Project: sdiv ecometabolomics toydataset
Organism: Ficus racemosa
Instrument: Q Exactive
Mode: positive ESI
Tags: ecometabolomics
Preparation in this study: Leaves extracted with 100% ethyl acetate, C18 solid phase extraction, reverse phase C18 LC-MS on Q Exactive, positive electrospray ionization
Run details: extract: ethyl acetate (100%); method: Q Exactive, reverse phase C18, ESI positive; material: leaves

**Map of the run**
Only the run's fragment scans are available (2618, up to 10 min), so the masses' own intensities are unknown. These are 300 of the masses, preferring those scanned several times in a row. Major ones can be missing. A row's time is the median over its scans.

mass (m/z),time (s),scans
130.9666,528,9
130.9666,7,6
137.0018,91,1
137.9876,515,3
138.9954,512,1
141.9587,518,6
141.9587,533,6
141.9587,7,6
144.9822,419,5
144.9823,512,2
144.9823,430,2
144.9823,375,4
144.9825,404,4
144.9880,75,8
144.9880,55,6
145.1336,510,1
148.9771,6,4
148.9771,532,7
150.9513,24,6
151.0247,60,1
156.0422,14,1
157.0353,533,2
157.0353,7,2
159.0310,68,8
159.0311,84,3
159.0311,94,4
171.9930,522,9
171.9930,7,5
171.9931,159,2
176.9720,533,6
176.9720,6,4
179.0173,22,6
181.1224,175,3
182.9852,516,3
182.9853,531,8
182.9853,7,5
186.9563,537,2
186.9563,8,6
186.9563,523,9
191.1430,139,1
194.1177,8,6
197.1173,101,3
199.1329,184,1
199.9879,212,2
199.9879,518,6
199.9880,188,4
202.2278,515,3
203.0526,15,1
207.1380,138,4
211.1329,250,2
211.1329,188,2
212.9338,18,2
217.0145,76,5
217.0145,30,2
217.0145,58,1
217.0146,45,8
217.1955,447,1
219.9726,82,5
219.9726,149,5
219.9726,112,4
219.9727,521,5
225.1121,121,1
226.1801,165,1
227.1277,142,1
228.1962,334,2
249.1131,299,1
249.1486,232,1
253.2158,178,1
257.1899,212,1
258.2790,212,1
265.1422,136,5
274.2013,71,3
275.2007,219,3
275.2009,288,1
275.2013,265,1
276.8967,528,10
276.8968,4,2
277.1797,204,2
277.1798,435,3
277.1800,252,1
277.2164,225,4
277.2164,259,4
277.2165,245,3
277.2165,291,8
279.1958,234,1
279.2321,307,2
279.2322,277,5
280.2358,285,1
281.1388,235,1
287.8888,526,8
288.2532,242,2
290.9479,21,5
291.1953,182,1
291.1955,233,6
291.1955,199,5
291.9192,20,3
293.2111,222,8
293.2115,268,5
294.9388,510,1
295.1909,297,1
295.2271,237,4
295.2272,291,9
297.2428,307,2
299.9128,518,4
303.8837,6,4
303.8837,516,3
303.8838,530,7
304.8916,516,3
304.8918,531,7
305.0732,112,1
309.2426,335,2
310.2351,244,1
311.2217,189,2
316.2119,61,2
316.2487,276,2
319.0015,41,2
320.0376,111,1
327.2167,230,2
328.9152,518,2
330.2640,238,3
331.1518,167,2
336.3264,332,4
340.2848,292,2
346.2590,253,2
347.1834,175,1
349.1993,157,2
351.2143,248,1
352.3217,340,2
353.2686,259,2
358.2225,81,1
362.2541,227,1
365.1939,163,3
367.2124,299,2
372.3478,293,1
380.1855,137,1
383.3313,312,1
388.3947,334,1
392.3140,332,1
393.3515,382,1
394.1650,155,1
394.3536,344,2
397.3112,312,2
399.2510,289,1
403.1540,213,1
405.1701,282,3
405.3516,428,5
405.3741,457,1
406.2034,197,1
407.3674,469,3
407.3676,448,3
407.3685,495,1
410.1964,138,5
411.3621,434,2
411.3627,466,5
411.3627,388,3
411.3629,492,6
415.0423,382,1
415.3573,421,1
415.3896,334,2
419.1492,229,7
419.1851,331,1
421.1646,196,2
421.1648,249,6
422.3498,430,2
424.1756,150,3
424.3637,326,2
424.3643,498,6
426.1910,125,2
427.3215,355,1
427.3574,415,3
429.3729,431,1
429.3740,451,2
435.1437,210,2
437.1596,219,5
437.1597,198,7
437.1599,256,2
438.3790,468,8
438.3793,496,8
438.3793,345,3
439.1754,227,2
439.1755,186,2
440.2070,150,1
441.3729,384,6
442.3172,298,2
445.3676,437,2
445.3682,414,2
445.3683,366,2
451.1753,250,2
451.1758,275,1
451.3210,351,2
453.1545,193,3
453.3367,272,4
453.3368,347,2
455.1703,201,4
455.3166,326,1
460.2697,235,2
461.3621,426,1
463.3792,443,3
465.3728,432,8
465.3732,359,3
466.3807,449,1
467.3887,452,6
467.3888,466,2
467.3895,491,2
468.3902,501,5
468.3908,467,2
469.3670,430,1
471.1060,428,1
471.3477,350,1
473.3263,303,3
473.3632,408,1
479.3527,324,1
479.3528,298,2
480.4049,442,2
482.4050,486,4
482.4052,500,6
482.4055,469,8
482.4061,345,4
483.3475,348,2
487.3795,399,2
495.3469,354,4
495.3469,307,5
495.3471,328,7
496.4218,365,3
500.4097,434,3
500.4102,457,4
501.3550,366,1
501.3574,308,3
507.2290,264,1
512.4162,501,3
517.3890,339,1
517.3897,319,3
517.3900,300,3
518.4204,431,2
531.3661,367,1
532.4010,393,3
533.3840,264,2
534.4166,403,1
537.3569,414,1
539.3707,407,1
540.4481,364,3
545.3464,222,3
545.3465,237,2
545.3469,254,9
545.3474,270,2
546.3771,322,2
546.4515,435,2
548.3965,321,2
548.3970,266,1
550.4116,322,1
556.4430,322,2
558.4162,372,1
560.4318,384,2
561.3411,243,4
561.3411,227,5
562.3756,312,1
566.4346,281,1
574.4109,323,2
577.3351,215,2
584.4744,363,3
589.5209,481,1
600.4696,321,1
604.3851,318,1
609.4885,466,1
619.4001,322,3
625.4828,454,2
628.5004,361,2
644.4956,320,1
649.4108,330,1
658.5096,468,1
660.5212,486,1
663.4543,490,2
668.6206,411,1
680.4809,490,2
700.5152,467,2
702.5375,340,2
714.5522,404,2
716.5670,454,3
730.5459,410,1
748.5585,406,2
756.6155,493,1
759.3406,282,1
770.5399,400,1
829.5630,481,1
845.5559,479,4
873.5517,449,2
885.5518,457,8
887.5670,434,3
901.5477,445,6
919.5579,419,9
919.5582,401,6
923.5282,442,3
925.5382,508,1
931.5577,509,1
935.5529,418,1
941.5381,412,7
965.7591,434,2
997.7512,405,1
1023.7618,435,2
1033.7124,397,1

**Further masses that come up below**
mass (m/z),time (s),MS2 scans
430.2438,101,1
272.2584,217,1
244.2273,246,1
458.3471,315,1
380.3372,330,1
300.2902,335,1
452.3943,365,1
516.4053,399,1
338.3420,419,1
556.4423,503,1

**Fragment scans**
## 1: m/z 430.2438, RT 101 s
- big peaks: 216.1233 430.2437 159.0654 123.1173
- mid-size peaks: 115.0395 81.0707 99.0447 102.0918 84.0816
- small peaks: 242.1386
[M+H]+ of C21H35NO8, probably COC(=O)CCC(=O)OCCN1C(C)(C)CC(OC(=O)CCC(=O)OC)CC1(C)C. Likely class: Carboxylic acids and derivatives.
Candidates for C21H35NO8 [M+H]+, with the chance of each: COC(=O)CCC(=O)OCCN1C(C)(C)CC(OC(=O)CCC(=O)OC)CC1(C)C 77%; something else 23%
Peaks: m/z 81.0707 C6H9+; m/z 84.0816 C5H10N+ tetrahydropyridinium (piperidine type); m/z 99.0447 C5H7O2+; m/z 102.0918 C5H12NO+; m/z 115.0395 C5H7O3+ (piece *C(=O)CCC(=O)OC); m/z 123.1173 C9H15+; m/z 159.0654 C7H11O4+ (piece *CCOC(=O)CCC(=O)OC); m/z 216.1233 C10H18NO4+; m/z 430.2437 precursor

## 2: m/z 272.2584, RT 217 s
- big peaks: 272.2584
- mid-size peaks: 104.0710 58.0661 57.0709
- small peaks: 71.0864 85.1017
Likely 2-(Dodecyldimethylammonio)acetate, CCCCCCCCCCCC[N+](C)(C)CC(=O)[O-] or a close isomer (C16H33NO2, [M+H]+). Likely class: Carboxylic acids and derivatives.
Peaks: m/z 57.0709 C4H9+; m/z 58.0661 C3H8N+; m/z 71.0864 C5H11+; m/z 85.1017 C6H13+; m/z 104.0710 C4H10NO2+; m/z 272.2584 precursor

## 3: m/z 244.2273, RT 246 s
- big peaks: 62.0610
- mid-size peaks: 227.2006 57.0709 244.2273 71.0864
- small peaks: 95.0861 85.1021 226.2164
[M+H]+ of C14H29NO2: N-lauroylethanolamine, CCCCCCCCCCCC(=O)NCCO, or an isomer much like it. Likely class: Organonitrogen compounds.
Peaks: m/z 57.0709 C4H9+; m/z 62.0610 C2H8NO+; m/z 71.0864 C5H11+; m/z 85.1021 C6H13+; m/z 95.0861 C7H11+; m/z 227.2006 C14H27O2+ (loss of NH3); m/z 244.2273 precursor

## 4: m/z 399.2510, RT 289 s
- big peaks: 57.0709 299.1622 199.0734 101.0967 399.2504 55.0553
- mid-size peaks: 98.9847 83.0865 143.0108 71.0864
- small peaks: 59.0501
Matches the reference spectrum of Tri(butoxyethyl)phosphate. Formula C18H39O7P, ion [M+H]+, structure CCCCOCCOP(=O)(OCCOCCCC)OCCOCCCC. No standard was run, so an isomer is possible. (Organic acids and derivatives > Organic phosphoric acids and derivatives).
Peaks: m/z 55.0553 C4H7+; m/z 57.0709 C4H9+; m/z 59.0501 C3H7O+; m/z 83.0865 C6H11+; m/z 98.9847 H4O4P+; m/z 101.0967 C6H13O+; m/z 143.0108 C2H8O5P+; m/z 199.0734 C6H16O5P+; m/z 299.1622 C12H28O6P+; m/z 399.2504 precursor

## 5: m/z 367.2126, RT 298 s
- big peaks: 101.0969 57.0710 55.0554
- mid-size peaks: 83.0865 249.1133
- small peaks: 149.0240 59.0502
Level 2: Bis(2-butoxyethyl) phthalate | C20H30O6 | [M+H]+ | CCCCOCCOC(=O)c1ccccc1C(=O)OCCOCCCC. (Benzenoids / Benzene and substituted derivatives).
Peaks: m/z 55.0554 C4H7+; m/z 57.0710 C4H9+ (piece *CCCC); m/z 59.0502 C3H7O+; m/z 83.0865 C6H11+; m/z 101.0969 C6H13O+ (piece *CCOCCCC); m/z 149.0240 C8H5O3+

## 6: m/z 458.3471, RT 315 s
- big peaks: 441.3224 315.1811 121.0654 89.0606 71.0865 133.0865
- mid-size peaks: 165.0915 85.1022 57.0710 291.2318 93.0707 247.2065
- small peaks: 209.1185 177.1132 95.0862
[M+NH4]+ of C25H44O6; a weak lead is CCCCCCC(C)(C)c1ccc(OCCOCCOCCOCCOCCO)cc1 or something close to it. Likely class: Benzene and substituted derivatives.
Candidates for C25H44O6 [M+NH4]+, with the chance of each: CCCCCCC(C)(C)c1ccc(OCCOCCOCCOCCOCCO)cc1 40%; CCCCCCCCCc1ccc(OCCOCCOCCOCCOCCO)cc1 12%; CCC(C)CCC(CC)c1ccc(OCCOCCOCCOCCOCCO)cc1 3%; something else 45%
Peaks: m/z 57.0710 C4H9+; m/z 71.0865 C5H11+; m/z 85.1022 C6H13+; m/z 93.0707 C7H9+; m/z 95.0862 C7H11+; m/z 121.0654 C8H9O+; m/z 165.0915 C10H13O2+; m/z 209.1185 C12H17O3+; m/z 247.2065 C17H27O+; m/z 315.1811 C16H27O6+; m/z 441.3224 C25H45O6+ (loss of NH3)

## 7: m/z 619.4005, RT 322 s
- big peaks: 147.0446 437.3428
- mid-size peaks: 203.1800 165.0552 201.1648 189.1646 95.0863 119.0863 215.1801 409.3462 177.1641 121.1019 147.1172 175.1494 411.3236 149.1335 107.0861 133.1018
[M+H]+ of C39H54O6; a weak lead is 3-O-cis-Coumaroylmaslinic acid, CC1(C)CCC2(C(=O)O)CCC3(C)C(=CCC4C5(C)CC(O)C(OC(=O)C=Cc6ccc(O)cc6)C(C)(C)C5CCC43C)C2C1 or something close to it. Likely class: Prenol lipids.
Candidates for C39H54O6 [M+H]+, with the chance of each: 3-O-cis-Coumaroylmaslinic acid, CC1(C)CCC2(C(=O)O)CCC3(C)C(=CCC4C5(C)CC(O)C(OC(=O)C=Cc6ccc(O)cc6)C(C)(C)C5CCC43C)C2C1 17%; CC1CCC2(C(=O)O)CCC3(C)C(=CCC4C5(C)CC(O)C(OC(=O)C=Cc6ccc(O)cc6)C(C)(C)C5CCC43C)C2C1C 9%; something else 74%
Peaks: m/z 95.0863 C7H11+; m/z 107.0861 C8H11+; m/z 119.0863 C9H11+; m/z 147.0446 C9H7O2+; m/z 147.1172 C11H15+; m/z 149.1335 C11H17+; m/z 165.0552 C9H9O3+; m/z 175.1494 C13H19+; m/z 177.1641 C13H21+; m/z 189.1646 C14H21+; m/z 201.1648 C15H21+; m/z 203.1800 C15H23+; m/z 215.1801 C16H23+; m/z 437.3428 C30H45O2+

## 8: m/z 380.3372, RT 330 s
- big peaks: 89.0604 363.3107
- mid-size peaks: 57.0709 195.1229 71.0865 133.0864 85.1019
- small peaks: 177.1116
Likely 3,6,9,12-Tetraoxatetracosan-1-ol, CCCCCCCCCCCCOCCOCCOCCOCCO or a close isomer (C20H42O5, [M+NH4]+). Likely class: Organooxygen compounds.
Peaks: m/z 57.0709 C4H9+; m/z 71.0865 C5H11+; m/z 85.1019 C6H13+; m/z 195.1229 C8H19O5+

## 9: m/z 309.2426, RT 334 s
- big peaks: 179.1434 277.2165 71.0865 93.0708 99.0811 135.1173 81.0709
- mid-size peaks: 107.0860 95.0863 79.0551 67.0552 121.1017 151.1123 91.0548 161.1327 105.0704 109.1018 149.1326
Tentatively the lipid FA 18:3;O methyl ester (C19H32O3, [M+H]+).
Peaks: m/z 67.0552 C5H7+; m/z 71.0865 C5H11+; m/z 79.0551 C6H7+; m/z 81.0709 C6H9+; m/z 91.0548 C7H7+; m/z 93.0708 C7H9+; m/z 95.0863 C7H11+; m/z 99.0811 C6H11O+; m/z 105.0704 C8H9+; m/z 107.0860 C8H11+; m/z 109.1018 C8H13+; m/z 135.1173 C10H15+; m/z 149.1326 C11H17+; m/z 151.1123 C10H15O+; m/z 161.1327 C12H17+; m/z 179.1434 C12H19O+; m/z 277.2165 C18H29O2+ (loss of CH4O)

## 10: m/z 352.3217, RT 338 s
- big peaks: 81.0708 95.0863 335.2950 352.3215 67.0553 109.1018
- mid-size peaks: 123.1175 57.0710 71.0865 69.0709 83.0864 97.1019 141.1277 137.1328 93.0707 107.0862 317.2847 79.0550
Tentatively the lipid FA 22:3 (C22H38O2, [M+NH4]+).
Peaks: m/z 57.0710 C4H9+; m/z 67.0553 C5H7+; m/z 69.0709 C5H9+; m/z 71.0865 C5H11+; m/z 79.0550 C6H7+; m/z 81.0708 C6H9+; m/z 83.0864 C6H11+; m/z 93.0707 C7H9+; m/z 95.0863 C7H11+; m/z 97.1019 C7H13+; m/z 107.0862 C8H11+; m/z 109.1018 C8H13+; m/z 123.1175 C9H15+; m/z 137.1328 C10H17+; m/z 141.1277 C9H17O+; m/z 317.2847 C22H37O+ (loss of H2O + NH3); m/z 335.2950 C22H39O2+ (loss of NH3); m/z 352.3215 precursor

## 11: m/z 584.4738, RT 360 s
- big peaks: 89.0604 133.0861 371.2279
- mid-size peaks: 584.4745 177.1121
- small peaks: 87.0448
[M+NH4]+ of C30H62O9; a weak lead is CCCCCCCCCCCCCCOCCOCCOCCOCCOCCOCCOCCOCCO or something close to it. Likely class: Organooxygen compounds.
Peaks: m/z 87.0448 C4H7O2+; m/z 89.0604 C4H9O2+; m/z 177.1121 C8H17O4+; m/z 371.2279 C16H35O9+; m/z 584.4745 precursor

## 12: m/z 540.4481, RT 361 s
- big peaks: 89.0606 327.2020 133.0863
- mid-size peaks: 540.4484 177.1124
[M+NH4]+ of C28H58O8; a weak lead is CCCCCCCCCCCCCCOCCOCCOCCOCCOCCOCCOCCO or something close to it. Likely class: Organooxygen compounds.
Peaks: m/z 327.2020 C14H31O8+; m/z 540.4484 precursor

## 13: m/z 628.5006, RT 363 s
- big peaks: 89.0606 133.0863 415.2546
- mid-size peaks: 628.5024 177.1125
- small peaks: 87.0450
[M+NH4]+ of C32H66O10; a weak lead is CCCCCCCCCCCCCCOCCOCCOCCOCCOCCOCCOCCOCCOCCO or something close to it. Likely class: Organooxygen compounds.
Peaks: m/z 87.0450 C4H7O2+; m/z 89.0606 C4H9O2+; m/z 177.1125 C8H17O4+; m/z 415.2546 C18H39O10+; m/z 628.5024 precursor

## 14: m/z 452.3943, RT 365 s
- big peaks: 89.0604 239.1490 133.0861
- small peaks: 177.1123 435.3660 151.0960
Likely CCCCCCCCCCCCCCOCCOCCOCCOCCOCCO or a close isomer (C24H50O6, [M+NH4]+). Likely class: Organooxygen compounds.

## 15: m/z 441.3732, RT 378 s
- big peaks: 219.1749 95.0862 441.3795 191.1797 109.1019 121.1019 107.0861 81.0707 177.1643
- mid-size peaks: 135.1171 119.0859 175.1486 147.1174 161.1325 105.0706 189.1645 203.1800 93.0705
Tentative: 22-Hydoxy-2-hopen-1-one (C30H48O2, [M+H]+), CC(C)(O)C1CCC2(C)C1CCC1(C)C2CCC2C3(C)C(=O)C=CC(C)(C)C3CCC21C, or a close isomer.
Peaks: m/z 81.0707 C6H9+; m/z 93.0705 C7H9+; m/z 95.0862 C7H11+; m/z 105.0706 C8H9+; m/z 107.0861 C8H11+; m/z 109.1019 C8H13+; m/z 119.0859 C9H11+; m/z 135.1171 C10H15+; m/z 147.1174 C11H15+; m/z 161.1325 C12H17+; m/z 175.1486 C13H19+; m/z 177.1643 C13H21+; m/z 189.1645 C14H21+; m/z 191.1797 C14H23+; m/z 203.1800 C15H23+; m/z 219.1749 C15H23O+; m/z 441.3795 precursor

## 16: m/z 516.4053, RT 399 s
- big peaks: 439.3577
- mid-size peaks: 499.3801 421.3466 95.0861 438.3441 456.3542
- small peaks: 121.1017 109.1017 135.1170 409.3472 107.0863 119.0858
Level 3: C32H50O4 | [M+NH4]+ | 2a-Acetoxy-3,22-stictandione or isomer | C1(=O)C2CCC3(C)C(CCC4C5(C)CC(OC(C)=O)C(=O)C(C)(C)C5CCC43C)C2(C)CCC1(C)C.
Peaks: m/z 95.0861 C7H11+; m/z 107.0863 C8H11+; m/z 109.1017 C8H13+; m/z 119.0858 C9H11+; m/z 135.1170 C10H15+; m/z 439.3577 C30H47O2+ (loss of C2H7NO2); m/z 499.3801 C32H51O4+ (loss of NH3)

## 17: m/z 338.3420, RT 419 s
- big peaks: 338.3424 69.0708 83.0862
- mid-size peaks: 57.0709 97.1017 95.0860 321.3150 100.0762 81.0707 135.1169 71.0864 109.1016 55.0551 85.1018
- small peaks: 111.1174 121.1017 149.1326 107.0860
Tentatively the lipid FA 22:1 amide (C22H43NO, [M+H]+).
Peaks: m/z 55.0551 C4H7+; m/z 57.0709 C4H9+; m/z 69.0708 C5H9+; m/z 71.0864 C5H11+; m/z 81.0707 C6H9+; m/z 83.0862 C6H11+; m/z 85.1018 C6H13+; m/z 95.0860 C7H11+; m/z 97.1017 C7H13+; m/z 100.0762 C5H10NO+; m/z 107.0860 C8H11+; m/z 109.1016 C8H13+; m/z 111.1174 C8H15+; m/z 135.1169 C10H15+; m/z 149.1326 C11H17+; m/z 338.3424 precursor

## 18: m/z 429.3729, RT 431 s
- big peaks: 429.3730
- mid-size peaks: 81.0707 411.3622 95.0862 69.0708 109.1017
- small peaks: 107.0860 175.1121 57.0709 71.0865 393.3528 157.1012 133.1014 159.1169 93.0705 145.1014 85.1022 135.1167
[M+H]+ of C29H48O2; a weak lead is CCC(CCC(C)C1CCC2C3C(=O)C=C4CC(O)CCC4(C)C3CCC12C)C(C)C or something close to it. Likely class: Steroids and steroid derivatives.
Candidates for C29H48O2 [M+H]+, with the chance of each: CCC(CCC(C)C1CCC2C3C(=O)C=C4CC(O)CCC4(C)C3CCC12C)C(C)C 46%; Stigmastane-3,6-dione, CCC(CCC(C)C1CCC2C3CC(=O)C4CC(=O)CCC4(C)C3CCC12C)C(C)C 8%; CCC(CCC(C)C1CCC2C3C(C=O)=C4CC(O)CCC4(C)C3CCC12C)C(C)C 4%; CCC(CCC(C)C1CCC2C3C(=O)C(=O)C4CCCCC4(C)C3CCC12C)C(C)C 3%; something else 39%
Peaks: m/z 57.0709 C4H9+; m/z 69.0708 C5H9+; m/z 71.0865 C5H11+; m/z 81.0707 C6H9+; m/z 85.1022 C6H13+; m/z 93.0705 C7H9+; m/z 95.0862 C7H11+; m/z 107.0860 C8H11+; m/z 109.1017 C8H13+; m/z 135.1167 C10H15+; m/z 145.1014 C11H13+; m/z 157.1012 C12H13+; m/z 159.1169 C12H15+; m/z 175.1121 C12H15O+; m/z 393.3528 C29H45+ (loss of 2 H2O); m/z 429.3730 precursor

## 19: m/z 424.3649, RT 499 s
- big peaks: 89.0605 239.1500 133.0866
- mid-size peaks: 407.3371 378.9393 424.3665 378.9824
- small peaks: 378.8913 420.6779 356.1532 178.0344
Likely Laureth-5, CCCCCCCCCCCCOCCOCCOCCOCCOCCO or a close isomer (C22H46O6, [M+NH4]+). Likely class: Organooxygen compounds.
Candidates for C22H46O6 [M+NH4]+, with the chance of each: Laureth-5, CCCCCCCCCCCCOCCOCCOCCOCCOCCO 38%; something else 62%
Peaks: m/z 239.1500 C10H23O6+; m/z 424.3665 precursor

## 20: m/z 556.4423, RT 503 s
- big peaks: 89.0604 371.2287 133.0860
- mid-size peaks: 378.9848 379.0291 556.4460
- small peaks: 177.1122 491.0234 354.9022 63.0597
[M+NH4]+ of C28H58O9; a weak lead is Octaethylene glycol monododecyl ether, CCCCCCCCCCCCOCCOCCOCCOCCOCCOCCOCCOCCO or something close to it. Likely class: Organooxygen compounds.
Candidates for C28H58O9 [M+NH4]+, with the chance of each: Octaethylene glycol monododecyl ether, CCCCCCCCCCCCOCCOCCOCCOCCOCCOCCOCCOCCO 42%; something else 58%
Peaks: m/z 89.0604 C4H9O2+; m/z 177.1122 C8H17O4+; m/z 371.2287 C16H35O9+; m/z 556.4460 precursor

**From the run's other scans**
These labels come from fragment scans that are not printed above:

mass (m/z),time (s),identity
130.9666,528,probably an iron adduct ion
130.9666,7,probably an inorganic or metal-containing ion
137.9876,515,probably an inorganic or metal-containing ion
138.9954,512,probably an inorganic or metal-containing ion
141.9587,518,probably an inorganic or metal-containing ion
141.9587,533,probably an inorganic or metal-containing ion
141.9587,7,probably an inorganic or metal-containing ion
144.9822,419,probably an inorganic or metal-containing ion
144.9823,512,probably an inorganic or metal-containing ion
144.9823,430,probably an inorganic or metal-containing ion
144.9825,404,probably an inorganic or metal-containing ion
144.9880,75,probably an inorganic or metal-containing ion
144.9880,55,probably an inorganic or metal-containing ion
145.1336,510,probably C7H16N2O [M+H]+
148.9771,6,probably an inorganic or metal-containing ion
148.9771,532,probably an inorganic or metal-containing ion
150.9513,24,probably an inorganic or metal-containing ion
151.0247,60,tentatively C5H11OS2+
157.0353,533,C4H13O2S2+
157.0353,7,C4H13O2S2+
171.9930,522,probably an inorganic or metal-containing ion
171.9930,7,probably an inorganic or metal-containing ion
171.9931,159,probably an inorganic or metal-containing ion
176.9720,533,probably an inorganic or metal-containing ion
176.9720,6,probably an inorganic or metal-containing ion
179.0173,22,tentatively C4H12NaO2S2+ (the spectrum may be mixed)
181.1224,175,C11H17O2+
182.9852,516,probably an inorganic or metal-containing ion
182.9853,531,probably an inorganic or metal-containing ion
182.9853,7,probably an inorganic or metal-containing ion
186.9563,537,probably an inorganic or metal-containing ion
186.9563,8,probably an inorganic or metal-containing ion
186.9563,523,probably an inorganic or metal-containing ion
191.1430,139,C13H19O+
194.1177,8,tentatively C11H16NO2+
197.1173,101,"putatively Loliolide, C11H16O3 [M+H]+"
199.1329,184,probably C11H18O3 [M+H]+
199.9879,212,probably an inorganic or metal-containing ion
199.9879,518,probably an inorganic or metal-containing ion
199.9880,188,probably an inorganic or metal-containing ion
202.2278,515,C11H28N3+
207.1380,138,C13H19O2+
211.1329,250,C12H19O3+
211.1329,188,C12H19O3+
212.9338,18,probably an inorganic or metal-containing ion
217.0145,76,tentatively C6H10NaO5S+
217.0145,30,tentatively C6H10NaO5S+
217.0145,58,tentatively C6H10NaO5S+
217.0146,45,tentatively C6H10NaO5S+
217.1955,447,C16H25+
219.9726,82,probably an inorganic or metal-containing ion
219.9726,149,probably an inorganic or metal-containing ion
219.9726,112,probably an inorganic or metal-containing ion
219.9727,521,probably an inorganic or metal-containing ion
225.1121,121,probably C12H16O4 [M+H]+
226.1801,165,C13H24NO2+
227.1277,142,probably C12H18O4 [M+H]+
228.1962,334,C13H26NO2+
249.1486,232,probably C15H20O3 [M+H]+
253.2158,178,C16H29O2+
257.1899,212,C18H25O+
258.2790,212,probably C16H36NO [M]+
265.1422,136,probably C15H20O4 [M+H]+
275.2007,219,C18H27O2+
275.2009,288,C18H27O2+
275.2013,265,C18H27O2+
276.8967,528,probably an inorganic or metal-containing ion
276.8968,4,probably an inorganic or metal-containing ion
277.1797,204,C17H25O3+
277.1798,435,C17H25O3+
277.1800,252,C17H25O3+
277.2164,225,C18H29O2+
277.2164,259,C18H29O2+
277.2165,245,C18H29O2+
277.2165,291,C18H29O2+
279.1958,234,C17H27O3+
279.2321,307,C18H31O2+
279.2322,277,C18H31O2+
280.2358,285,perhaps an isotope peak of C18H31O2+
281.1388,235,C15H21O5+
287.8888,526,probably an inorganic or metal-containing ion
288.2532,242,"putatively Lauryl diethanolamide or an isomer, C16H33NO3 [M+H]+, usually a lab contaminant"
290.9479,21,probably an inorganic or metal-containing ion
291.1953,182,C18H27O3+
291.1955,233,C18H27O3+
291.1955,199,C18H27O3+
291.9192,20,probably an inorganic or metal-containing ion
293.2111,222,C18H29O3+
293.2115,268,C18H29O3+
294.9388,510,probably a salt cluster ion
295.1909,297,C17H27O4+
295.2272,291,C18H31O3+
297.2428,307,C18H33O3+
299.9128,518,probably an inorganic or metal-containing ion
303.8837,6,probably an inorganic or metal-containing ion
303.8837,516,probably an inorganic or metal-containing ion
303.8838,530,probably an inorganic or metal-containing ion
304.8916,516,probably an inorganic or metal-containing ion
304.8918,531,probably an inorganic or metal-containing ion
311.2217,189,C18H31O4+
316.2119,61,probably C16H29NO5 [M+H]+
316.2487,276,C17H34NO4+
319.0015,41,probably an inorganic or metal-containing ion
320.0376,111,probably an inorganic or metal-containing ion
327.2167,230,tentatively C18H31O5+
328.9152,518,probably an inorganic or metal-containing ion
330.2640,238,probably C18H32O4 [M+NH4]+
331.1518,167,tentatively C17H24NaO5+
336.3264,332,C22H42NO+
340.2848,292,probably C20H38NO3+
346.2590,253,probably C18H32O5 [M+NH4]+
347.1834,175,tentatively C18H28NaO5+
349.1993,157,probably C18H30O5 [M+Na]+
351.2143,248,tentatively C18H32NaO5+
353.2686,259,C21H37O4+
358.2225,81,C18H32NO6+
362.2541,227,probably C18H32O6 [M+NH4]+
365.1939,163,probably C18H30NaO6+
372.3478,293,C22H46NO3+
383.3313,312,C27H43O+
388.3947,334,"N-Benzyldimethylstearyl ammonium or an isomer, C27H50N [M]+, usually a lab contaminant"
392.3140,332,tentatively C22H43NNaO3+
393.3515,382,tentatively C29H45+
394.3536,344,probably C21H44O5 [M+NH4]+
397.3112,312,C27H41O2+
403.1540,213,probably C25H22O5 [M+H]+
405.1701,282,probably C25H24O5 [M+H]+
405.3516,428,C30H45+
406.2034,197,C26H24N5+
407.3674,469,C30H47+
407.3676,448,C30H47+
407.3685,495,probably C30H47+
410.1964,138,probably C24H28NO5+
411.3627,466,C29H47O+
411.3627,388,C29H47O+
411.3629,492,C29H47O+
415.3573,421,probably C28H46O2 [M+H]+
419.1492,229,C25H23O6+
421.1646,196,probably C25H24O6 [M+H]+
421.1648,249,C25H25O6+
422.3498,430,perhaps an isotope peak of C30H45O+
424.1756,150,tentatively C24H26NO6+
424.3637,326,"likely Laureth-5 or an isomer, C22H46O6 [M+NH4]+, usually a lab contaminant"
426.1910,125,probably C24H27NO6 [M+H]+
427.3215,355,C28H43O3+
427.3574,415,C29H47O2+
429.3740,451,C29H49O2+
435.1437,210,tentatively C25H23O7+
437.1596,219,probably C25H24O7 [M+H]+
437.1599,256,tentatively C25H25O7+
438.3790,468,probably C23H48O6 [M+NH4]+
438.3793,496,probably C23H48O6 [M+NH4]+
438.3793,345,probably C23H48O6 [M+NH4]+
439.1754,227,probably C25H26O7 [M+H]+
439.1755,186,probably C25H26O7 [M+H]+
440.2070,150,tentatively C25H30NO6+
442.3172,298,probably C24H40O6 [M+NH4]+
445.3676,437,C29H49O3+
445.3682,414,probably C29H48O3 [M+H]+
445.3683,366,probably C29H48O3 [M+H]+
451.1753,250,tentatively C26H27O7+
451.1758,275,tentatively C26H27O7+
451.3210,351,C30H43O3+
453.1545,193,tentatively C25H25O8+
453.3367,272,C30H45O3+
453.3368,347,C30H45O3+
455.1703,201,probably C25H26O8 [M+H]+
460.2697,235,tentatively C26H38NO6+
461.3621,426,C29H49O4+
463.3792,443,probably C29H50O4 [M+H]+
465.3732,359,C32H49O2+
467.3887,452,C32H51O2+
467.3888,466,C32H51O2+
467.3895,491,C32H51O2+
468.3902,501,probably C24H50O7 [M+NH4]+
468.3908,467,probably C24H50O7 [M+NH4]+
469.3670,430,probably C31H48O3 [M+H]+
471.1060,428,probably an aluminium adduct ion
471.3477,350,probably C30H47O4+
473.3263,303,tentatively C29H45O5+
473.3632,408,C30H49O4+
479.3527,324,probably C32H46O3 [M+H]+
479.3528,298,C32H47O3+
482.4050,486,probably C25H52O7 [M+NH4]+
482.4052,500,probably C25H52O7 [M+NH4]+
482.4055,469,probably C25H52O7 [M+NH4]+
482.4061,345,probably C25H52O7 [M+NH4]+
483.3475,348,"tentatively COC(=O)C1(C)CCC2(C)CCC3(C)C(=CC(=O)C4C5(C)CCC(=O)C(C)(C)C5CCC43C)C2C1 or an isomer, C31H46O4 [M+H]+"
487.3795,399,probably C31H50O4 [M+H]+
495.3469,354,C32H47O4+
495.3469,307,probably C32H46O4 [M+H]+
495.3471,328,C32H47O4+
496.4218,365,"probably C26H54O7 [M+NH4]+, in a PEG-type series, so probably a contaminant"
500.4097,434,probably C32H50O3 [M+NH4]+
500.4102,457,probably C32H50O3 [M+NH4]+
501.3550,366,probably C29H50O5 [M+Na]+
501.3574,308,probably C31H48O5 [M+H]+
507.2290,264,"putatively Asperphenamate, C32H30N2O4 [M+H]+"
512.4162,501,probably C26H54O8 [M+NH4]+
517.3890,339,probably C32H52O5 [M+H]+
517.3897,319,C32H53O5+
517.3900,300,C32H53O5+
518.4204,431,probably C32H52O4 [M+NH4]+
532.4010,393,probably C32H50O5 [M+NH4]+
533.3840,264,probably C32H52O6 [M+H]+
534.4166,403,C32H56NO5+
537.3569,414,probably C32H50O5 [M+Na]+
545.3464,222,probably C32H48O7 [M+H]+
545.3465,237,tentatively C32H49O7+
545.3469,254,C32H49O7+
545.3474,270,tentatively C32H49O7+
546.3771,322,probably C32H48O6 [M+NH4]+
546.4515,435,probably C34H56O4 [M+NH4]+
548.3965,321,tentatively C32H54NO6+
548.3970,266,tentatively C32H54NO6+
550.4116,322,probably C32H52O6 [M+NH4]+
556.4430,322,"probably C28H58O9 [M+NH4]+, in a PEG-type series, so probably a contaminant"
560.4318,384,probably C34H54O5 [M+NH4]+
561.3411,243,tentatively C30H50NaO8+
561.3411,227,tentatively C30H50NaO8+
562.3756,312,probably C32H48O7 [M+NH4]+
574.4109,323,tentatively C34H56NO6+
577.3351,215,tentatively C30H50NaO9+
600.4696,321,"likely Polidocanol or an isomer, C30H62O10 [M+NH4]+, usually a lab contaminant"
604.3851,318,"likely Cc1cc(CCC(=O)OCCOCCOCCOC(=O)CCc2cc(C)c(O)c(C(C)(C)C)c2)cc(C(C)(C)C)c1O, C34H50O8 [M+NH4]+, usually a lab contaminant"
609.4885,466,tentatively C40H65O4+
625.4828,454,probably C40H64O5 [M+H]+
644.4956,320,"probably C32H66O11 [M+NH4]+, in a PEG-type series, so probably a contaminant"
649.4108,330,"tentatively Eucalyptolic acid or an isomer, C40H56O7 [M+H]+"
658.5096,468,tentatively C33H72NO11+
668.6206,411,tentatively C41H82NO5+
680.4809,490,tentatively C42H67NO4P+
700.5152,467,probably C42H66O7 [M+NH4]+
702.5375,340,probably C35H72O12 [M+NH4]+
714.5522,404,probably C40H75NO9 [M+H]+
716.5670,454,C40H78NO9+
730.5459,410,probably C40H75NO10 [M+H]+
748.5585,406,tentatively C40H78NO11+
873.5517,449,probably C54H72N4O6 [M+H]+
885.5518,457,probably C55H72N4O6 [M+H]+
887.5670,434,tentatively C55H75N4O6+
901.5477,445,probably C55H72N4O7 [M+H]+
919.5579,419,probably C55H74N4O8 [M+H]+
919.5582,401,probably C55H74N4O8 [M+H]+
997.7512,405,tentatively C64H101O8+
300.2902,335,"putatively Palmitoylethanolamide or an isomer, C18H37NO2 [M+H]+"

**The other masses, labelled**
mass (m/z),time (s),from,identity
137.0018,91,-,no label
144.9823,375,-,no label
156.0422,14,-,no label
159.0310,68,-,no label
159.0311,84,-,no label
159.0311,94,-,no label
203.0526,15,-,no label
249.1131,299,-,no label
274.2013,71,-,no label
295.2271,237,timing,probably [M+H-H2O]+ of the molecule that gives 330.2640 (C18H32O4)
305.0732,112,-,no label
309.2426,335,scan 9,"tentatively FA 18:3;O methyl ester, C19H32O3 [M+H]+"
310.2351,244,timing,"probably [M+Na]+ of the molecule that gives 288.2532 (putatively Lauryl diethanolamide or an isomer), usually a lab contaminant"
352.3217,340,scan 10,"tentatively FA 22:3, C22H38O2 [M+NH4]+"
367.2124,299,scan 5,"putatively Bis(2-butoxyethyl) phthalate, C20H30O6 [M+H]+, usually a lab contaminant"
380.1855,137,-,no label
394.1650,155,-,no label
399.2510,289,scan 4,"putatively Tri(butoxyethyl)phosphate, C18H39O7P [M+H]+, usually a lab contaminant"
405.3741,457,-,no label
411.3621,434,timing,probably [M+H-H2O]+ of the molecule that gives 429.3729 (C29H48O2)
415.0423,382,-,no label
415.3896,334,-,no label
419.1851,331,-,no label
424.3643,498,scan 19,"likely Laureth-5 or an isomer, C22H46O6 [M+NH4]+, usually a lab contaminant"
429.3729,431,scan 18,"tentatively CCC(CCC(C)C1CCC2C3C(=O)C=C4CC(O)CCC4(C)C3CCC12C)C(C)C or an isomer, C29H48O2 [M+H]+"
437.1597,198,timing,probably [M+H-H2O]+ of the molecule that gives 455.1703 (C25H26O8)
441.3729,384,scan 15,"tentatively 22-Hydoxy-2-hopen-1-one or an isomer, C30H48O2 [M+H]+"
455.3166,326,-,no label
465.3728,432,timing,probably [M+H-2H2O]+ of the molecule that gives 518.4204 (C32H52O4)
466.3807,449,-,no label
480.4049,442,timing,probably [M+NH4]+ of the molecule that gives 463.3792 (C29H50O4)
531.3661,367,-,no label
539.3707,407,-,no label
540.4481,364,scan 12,"tentatively CCCCCCCCCCCCCCOCCOCCOCCOCCOCCOCCOCCO or an isomer, C28H58O8 [M+NH4]+, usually a lab contaminant"
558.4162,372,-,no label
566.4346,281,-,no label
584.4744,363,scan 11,"tentatively CCCCCCCCCCCCCCOCCOCCOCCOCCOCCOCCOCCOCCO or an isomer, C30H62O9 [M+NH4]+, usually a lab contaminant"
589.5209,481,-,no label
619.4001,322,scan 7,"tentatively 3-O-cis-Coumaroylmaslinic acid or an isomer, C39H54O6 [M+H]+"
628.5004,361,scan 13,"tentatively CCCCCCCCCCCCCCOCCOCCOCCOCCOCCOCCOCCOCCOCCO or an isomer, C32H66O10 [M+NH4]+, usually a lab contaminant"
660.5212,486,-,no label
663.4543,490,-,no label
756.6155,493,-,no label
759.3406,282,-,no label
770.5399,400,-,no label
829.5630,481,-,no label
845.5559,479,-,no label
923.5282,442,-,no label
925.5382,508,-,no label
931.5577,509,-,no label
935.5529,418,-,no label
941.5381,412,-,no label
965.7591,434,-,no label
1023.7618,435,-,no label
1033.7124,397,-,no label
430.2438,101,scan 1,"likely COC(=O)CCC(=O)OCCN1C(C)(C)CC(OC(=O)CCC(=O)OC)CC1(C)C, C21H35NO8 [M+H]+, usually a lab contaminant"
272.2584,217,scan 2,"likely 2-(Dodecyldimethylammonio)acetate or an isomer, C16H33NO2 [M+H]+, usually a lab contaminant"
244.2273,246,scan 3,"N-lauroylethanolamine or an isomer, C14H29NO2 [M+H]+"
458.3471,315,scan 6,"tentatively CCCCCCC(C)(C)c1ccc(OCCOCCOCCOCCOCCO)cc1 or an isomer, C25H44O6 [M+NH4]+, usually a lab contaminant"
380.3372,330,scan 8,"likely 3,6,9,12-Tetraoxatetracosan-1-ol or an isomer, C20H42O5 [M+NH4]+, usually a lab contaminant"
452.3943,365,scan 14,"likely CCCCCCCCCCCCCCOCCOCCOCCOCCOCCO or an isomer, C24H50O6 [M+NH4]+, usually a lab contaminant"
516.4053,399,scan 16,"tentatively 2a-Acetoxy-3,22-stictandione or an isomer, C32H50O4 [M+NH4]+"
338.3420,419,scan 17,"tentatively FA 22:1 amide, C22H43NO [M+H]+, usually a lab contaminant"
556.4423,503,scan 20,"tentatively Octaethylene glycol monododecyl ether or an isomer, C28H58O9 [M+NH4]+, usually a lab contaminant"

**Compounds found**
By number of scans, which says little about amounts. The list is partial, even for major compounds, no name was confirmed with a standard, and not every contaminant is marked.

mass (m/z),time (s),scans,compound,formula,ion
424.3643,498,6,"likely Laureth-5 or an isomer, usually a lab contaminant",C22H46O6,[M+NH4]+
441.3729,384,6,tentatively 22-Hydoxy-2-hopen-1-one or an isomer,C30H48O2,[M+H]+
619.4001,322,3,tentatively 3-O-cis-Coumaroylmaslinic acid or an isomer,C39H54O6,[M+H]+
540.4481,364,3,"tentatively CCCCCCCCCCCCCCOCCOCCOCCOCCOCCOCCOCCO or an isomer, usually a lab contaminant",C28H58O8,[M+NH4]+
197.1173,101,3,putatively Loliolide,C11H16O3,[M+H]+
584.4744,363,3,"tentatively CCCCCCCCCCCCCCOCCOCCOCCOCCOCCOCCOCCOCCO or an isomer, usually a lab contaminant",C30H62O9,[M+NH4]+
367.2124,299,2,"putatively Bis(2-butoxyethyl) phthalate, usually a lab contaminant",C20H30O6,[M+H]+
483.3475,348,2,tentatively COC(=O)C1(C)CCC2(C)CCC3(C)C(=CC(=O)C4C5(C)CCC(=O)C(C)(C)C5CCC43C)C2C1 or an isomer,C31H46O4,[M+H]+
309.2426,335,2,tentatively FA 18:3;O methyl ester,C19H32O3,[M+H]+
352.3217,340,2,tentatively FA 22:3,C22H38O2,[M+NH4]+
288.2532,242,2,"putatively Lauryl diethanolamide or an isomer, usually a lab contaminant",C16H33NO3,[M+H]+
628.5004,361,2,"tentatively CCCCCCCCCCCCCCOCCOCCOCCOCCOCCOCCOCCOCCOCCO or an isomer, usually a lab contaminant",C32H66O10,[M+NH4]+
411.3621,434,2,tentatively CCC(CCC(C)C1CCC2C3C(=O)C=C4CC(O)CCC4(C)C3CCC12C)C(C)C or an isomer,C29H48O2,probably [M+H-H2O]+
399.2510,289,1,"putatively Tri(butoxyethyl)phosphate, usually a lab contaminant",C18H39O7P,[M+H]+
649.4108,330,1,tentatively Eucalyptolic acid or an isomer,C40H56O7,[M+H]+
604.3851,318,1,"likely Cc1cc(CCC(=O)OCCOCCOCCOC(=O)CCc2cc(C)c(O)c(C(C)(C)C)c2)cc(C(C)(C)C)c1O, usually a lab contaminant",C34H50O8,[M+NH4]+
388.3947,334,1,"N-Benzyldimethylstearyl ammonium or an isomer, usually a lab contaminant",C27H50N,[M]+
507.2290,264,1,putatively Asperphenamate,C32H30N2O4,[M+H]+
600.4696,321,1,"likely Polidocanol or an isomer, usually a lab contaminant",C30H62O10,[M+NH4]+
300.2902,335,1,putatively Palmitoylethanolamide or an isomer,C18H37NO2,[M+H]+
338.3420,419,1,"tentatively FA 22:1 amide, usually a lab contaminant",C22H43NO,[M+H]+
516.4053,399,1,"tentatively 2a-Acetoxy-3,22-stictandione or an isomer",C32H50O4,[M+NH4]+
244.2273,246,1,N-lauroylethanolamine or an isomer,C14H29NO2,[M+H]+
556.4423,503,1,"tentatively Octaethylene glycol monododecyl ether or an isomer, usually a lab contaminant",C28H58O9,[M+NH4]+
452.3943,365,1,"likely CCCCCCCCCCCCCCOCCOCCOCCOCCOCCO or an isomer, usually a lab contaminant",C24H50O6,[M+NH4]+
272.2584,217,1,"likely 2-(Dodecyldimethylammonio)acetate or an isomer, usually a lab contaminant",C16H33NO2,[M+H]+
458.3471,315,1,"tentatively CCCCCCC(C)(C)c1ccc(OCCOCCOCCOCCOCCO)cc1 or an isomer, usually a lab contaminant",C25H44O6,[M+NH4]+
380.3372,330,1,"likely 3,6,9,12-Tetraoxatetracosan-1-ol or an isomer, usually a lab contaminant",C20H42O5,[M+NH4]+
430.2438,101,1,"likely COC(=O)CCC(=O)OCCN1C(C)(C)CC(OC(=O)CCC(=O)OC)CC1(C)C, usually a lab contaminant",C21H35NO8,[M+H]+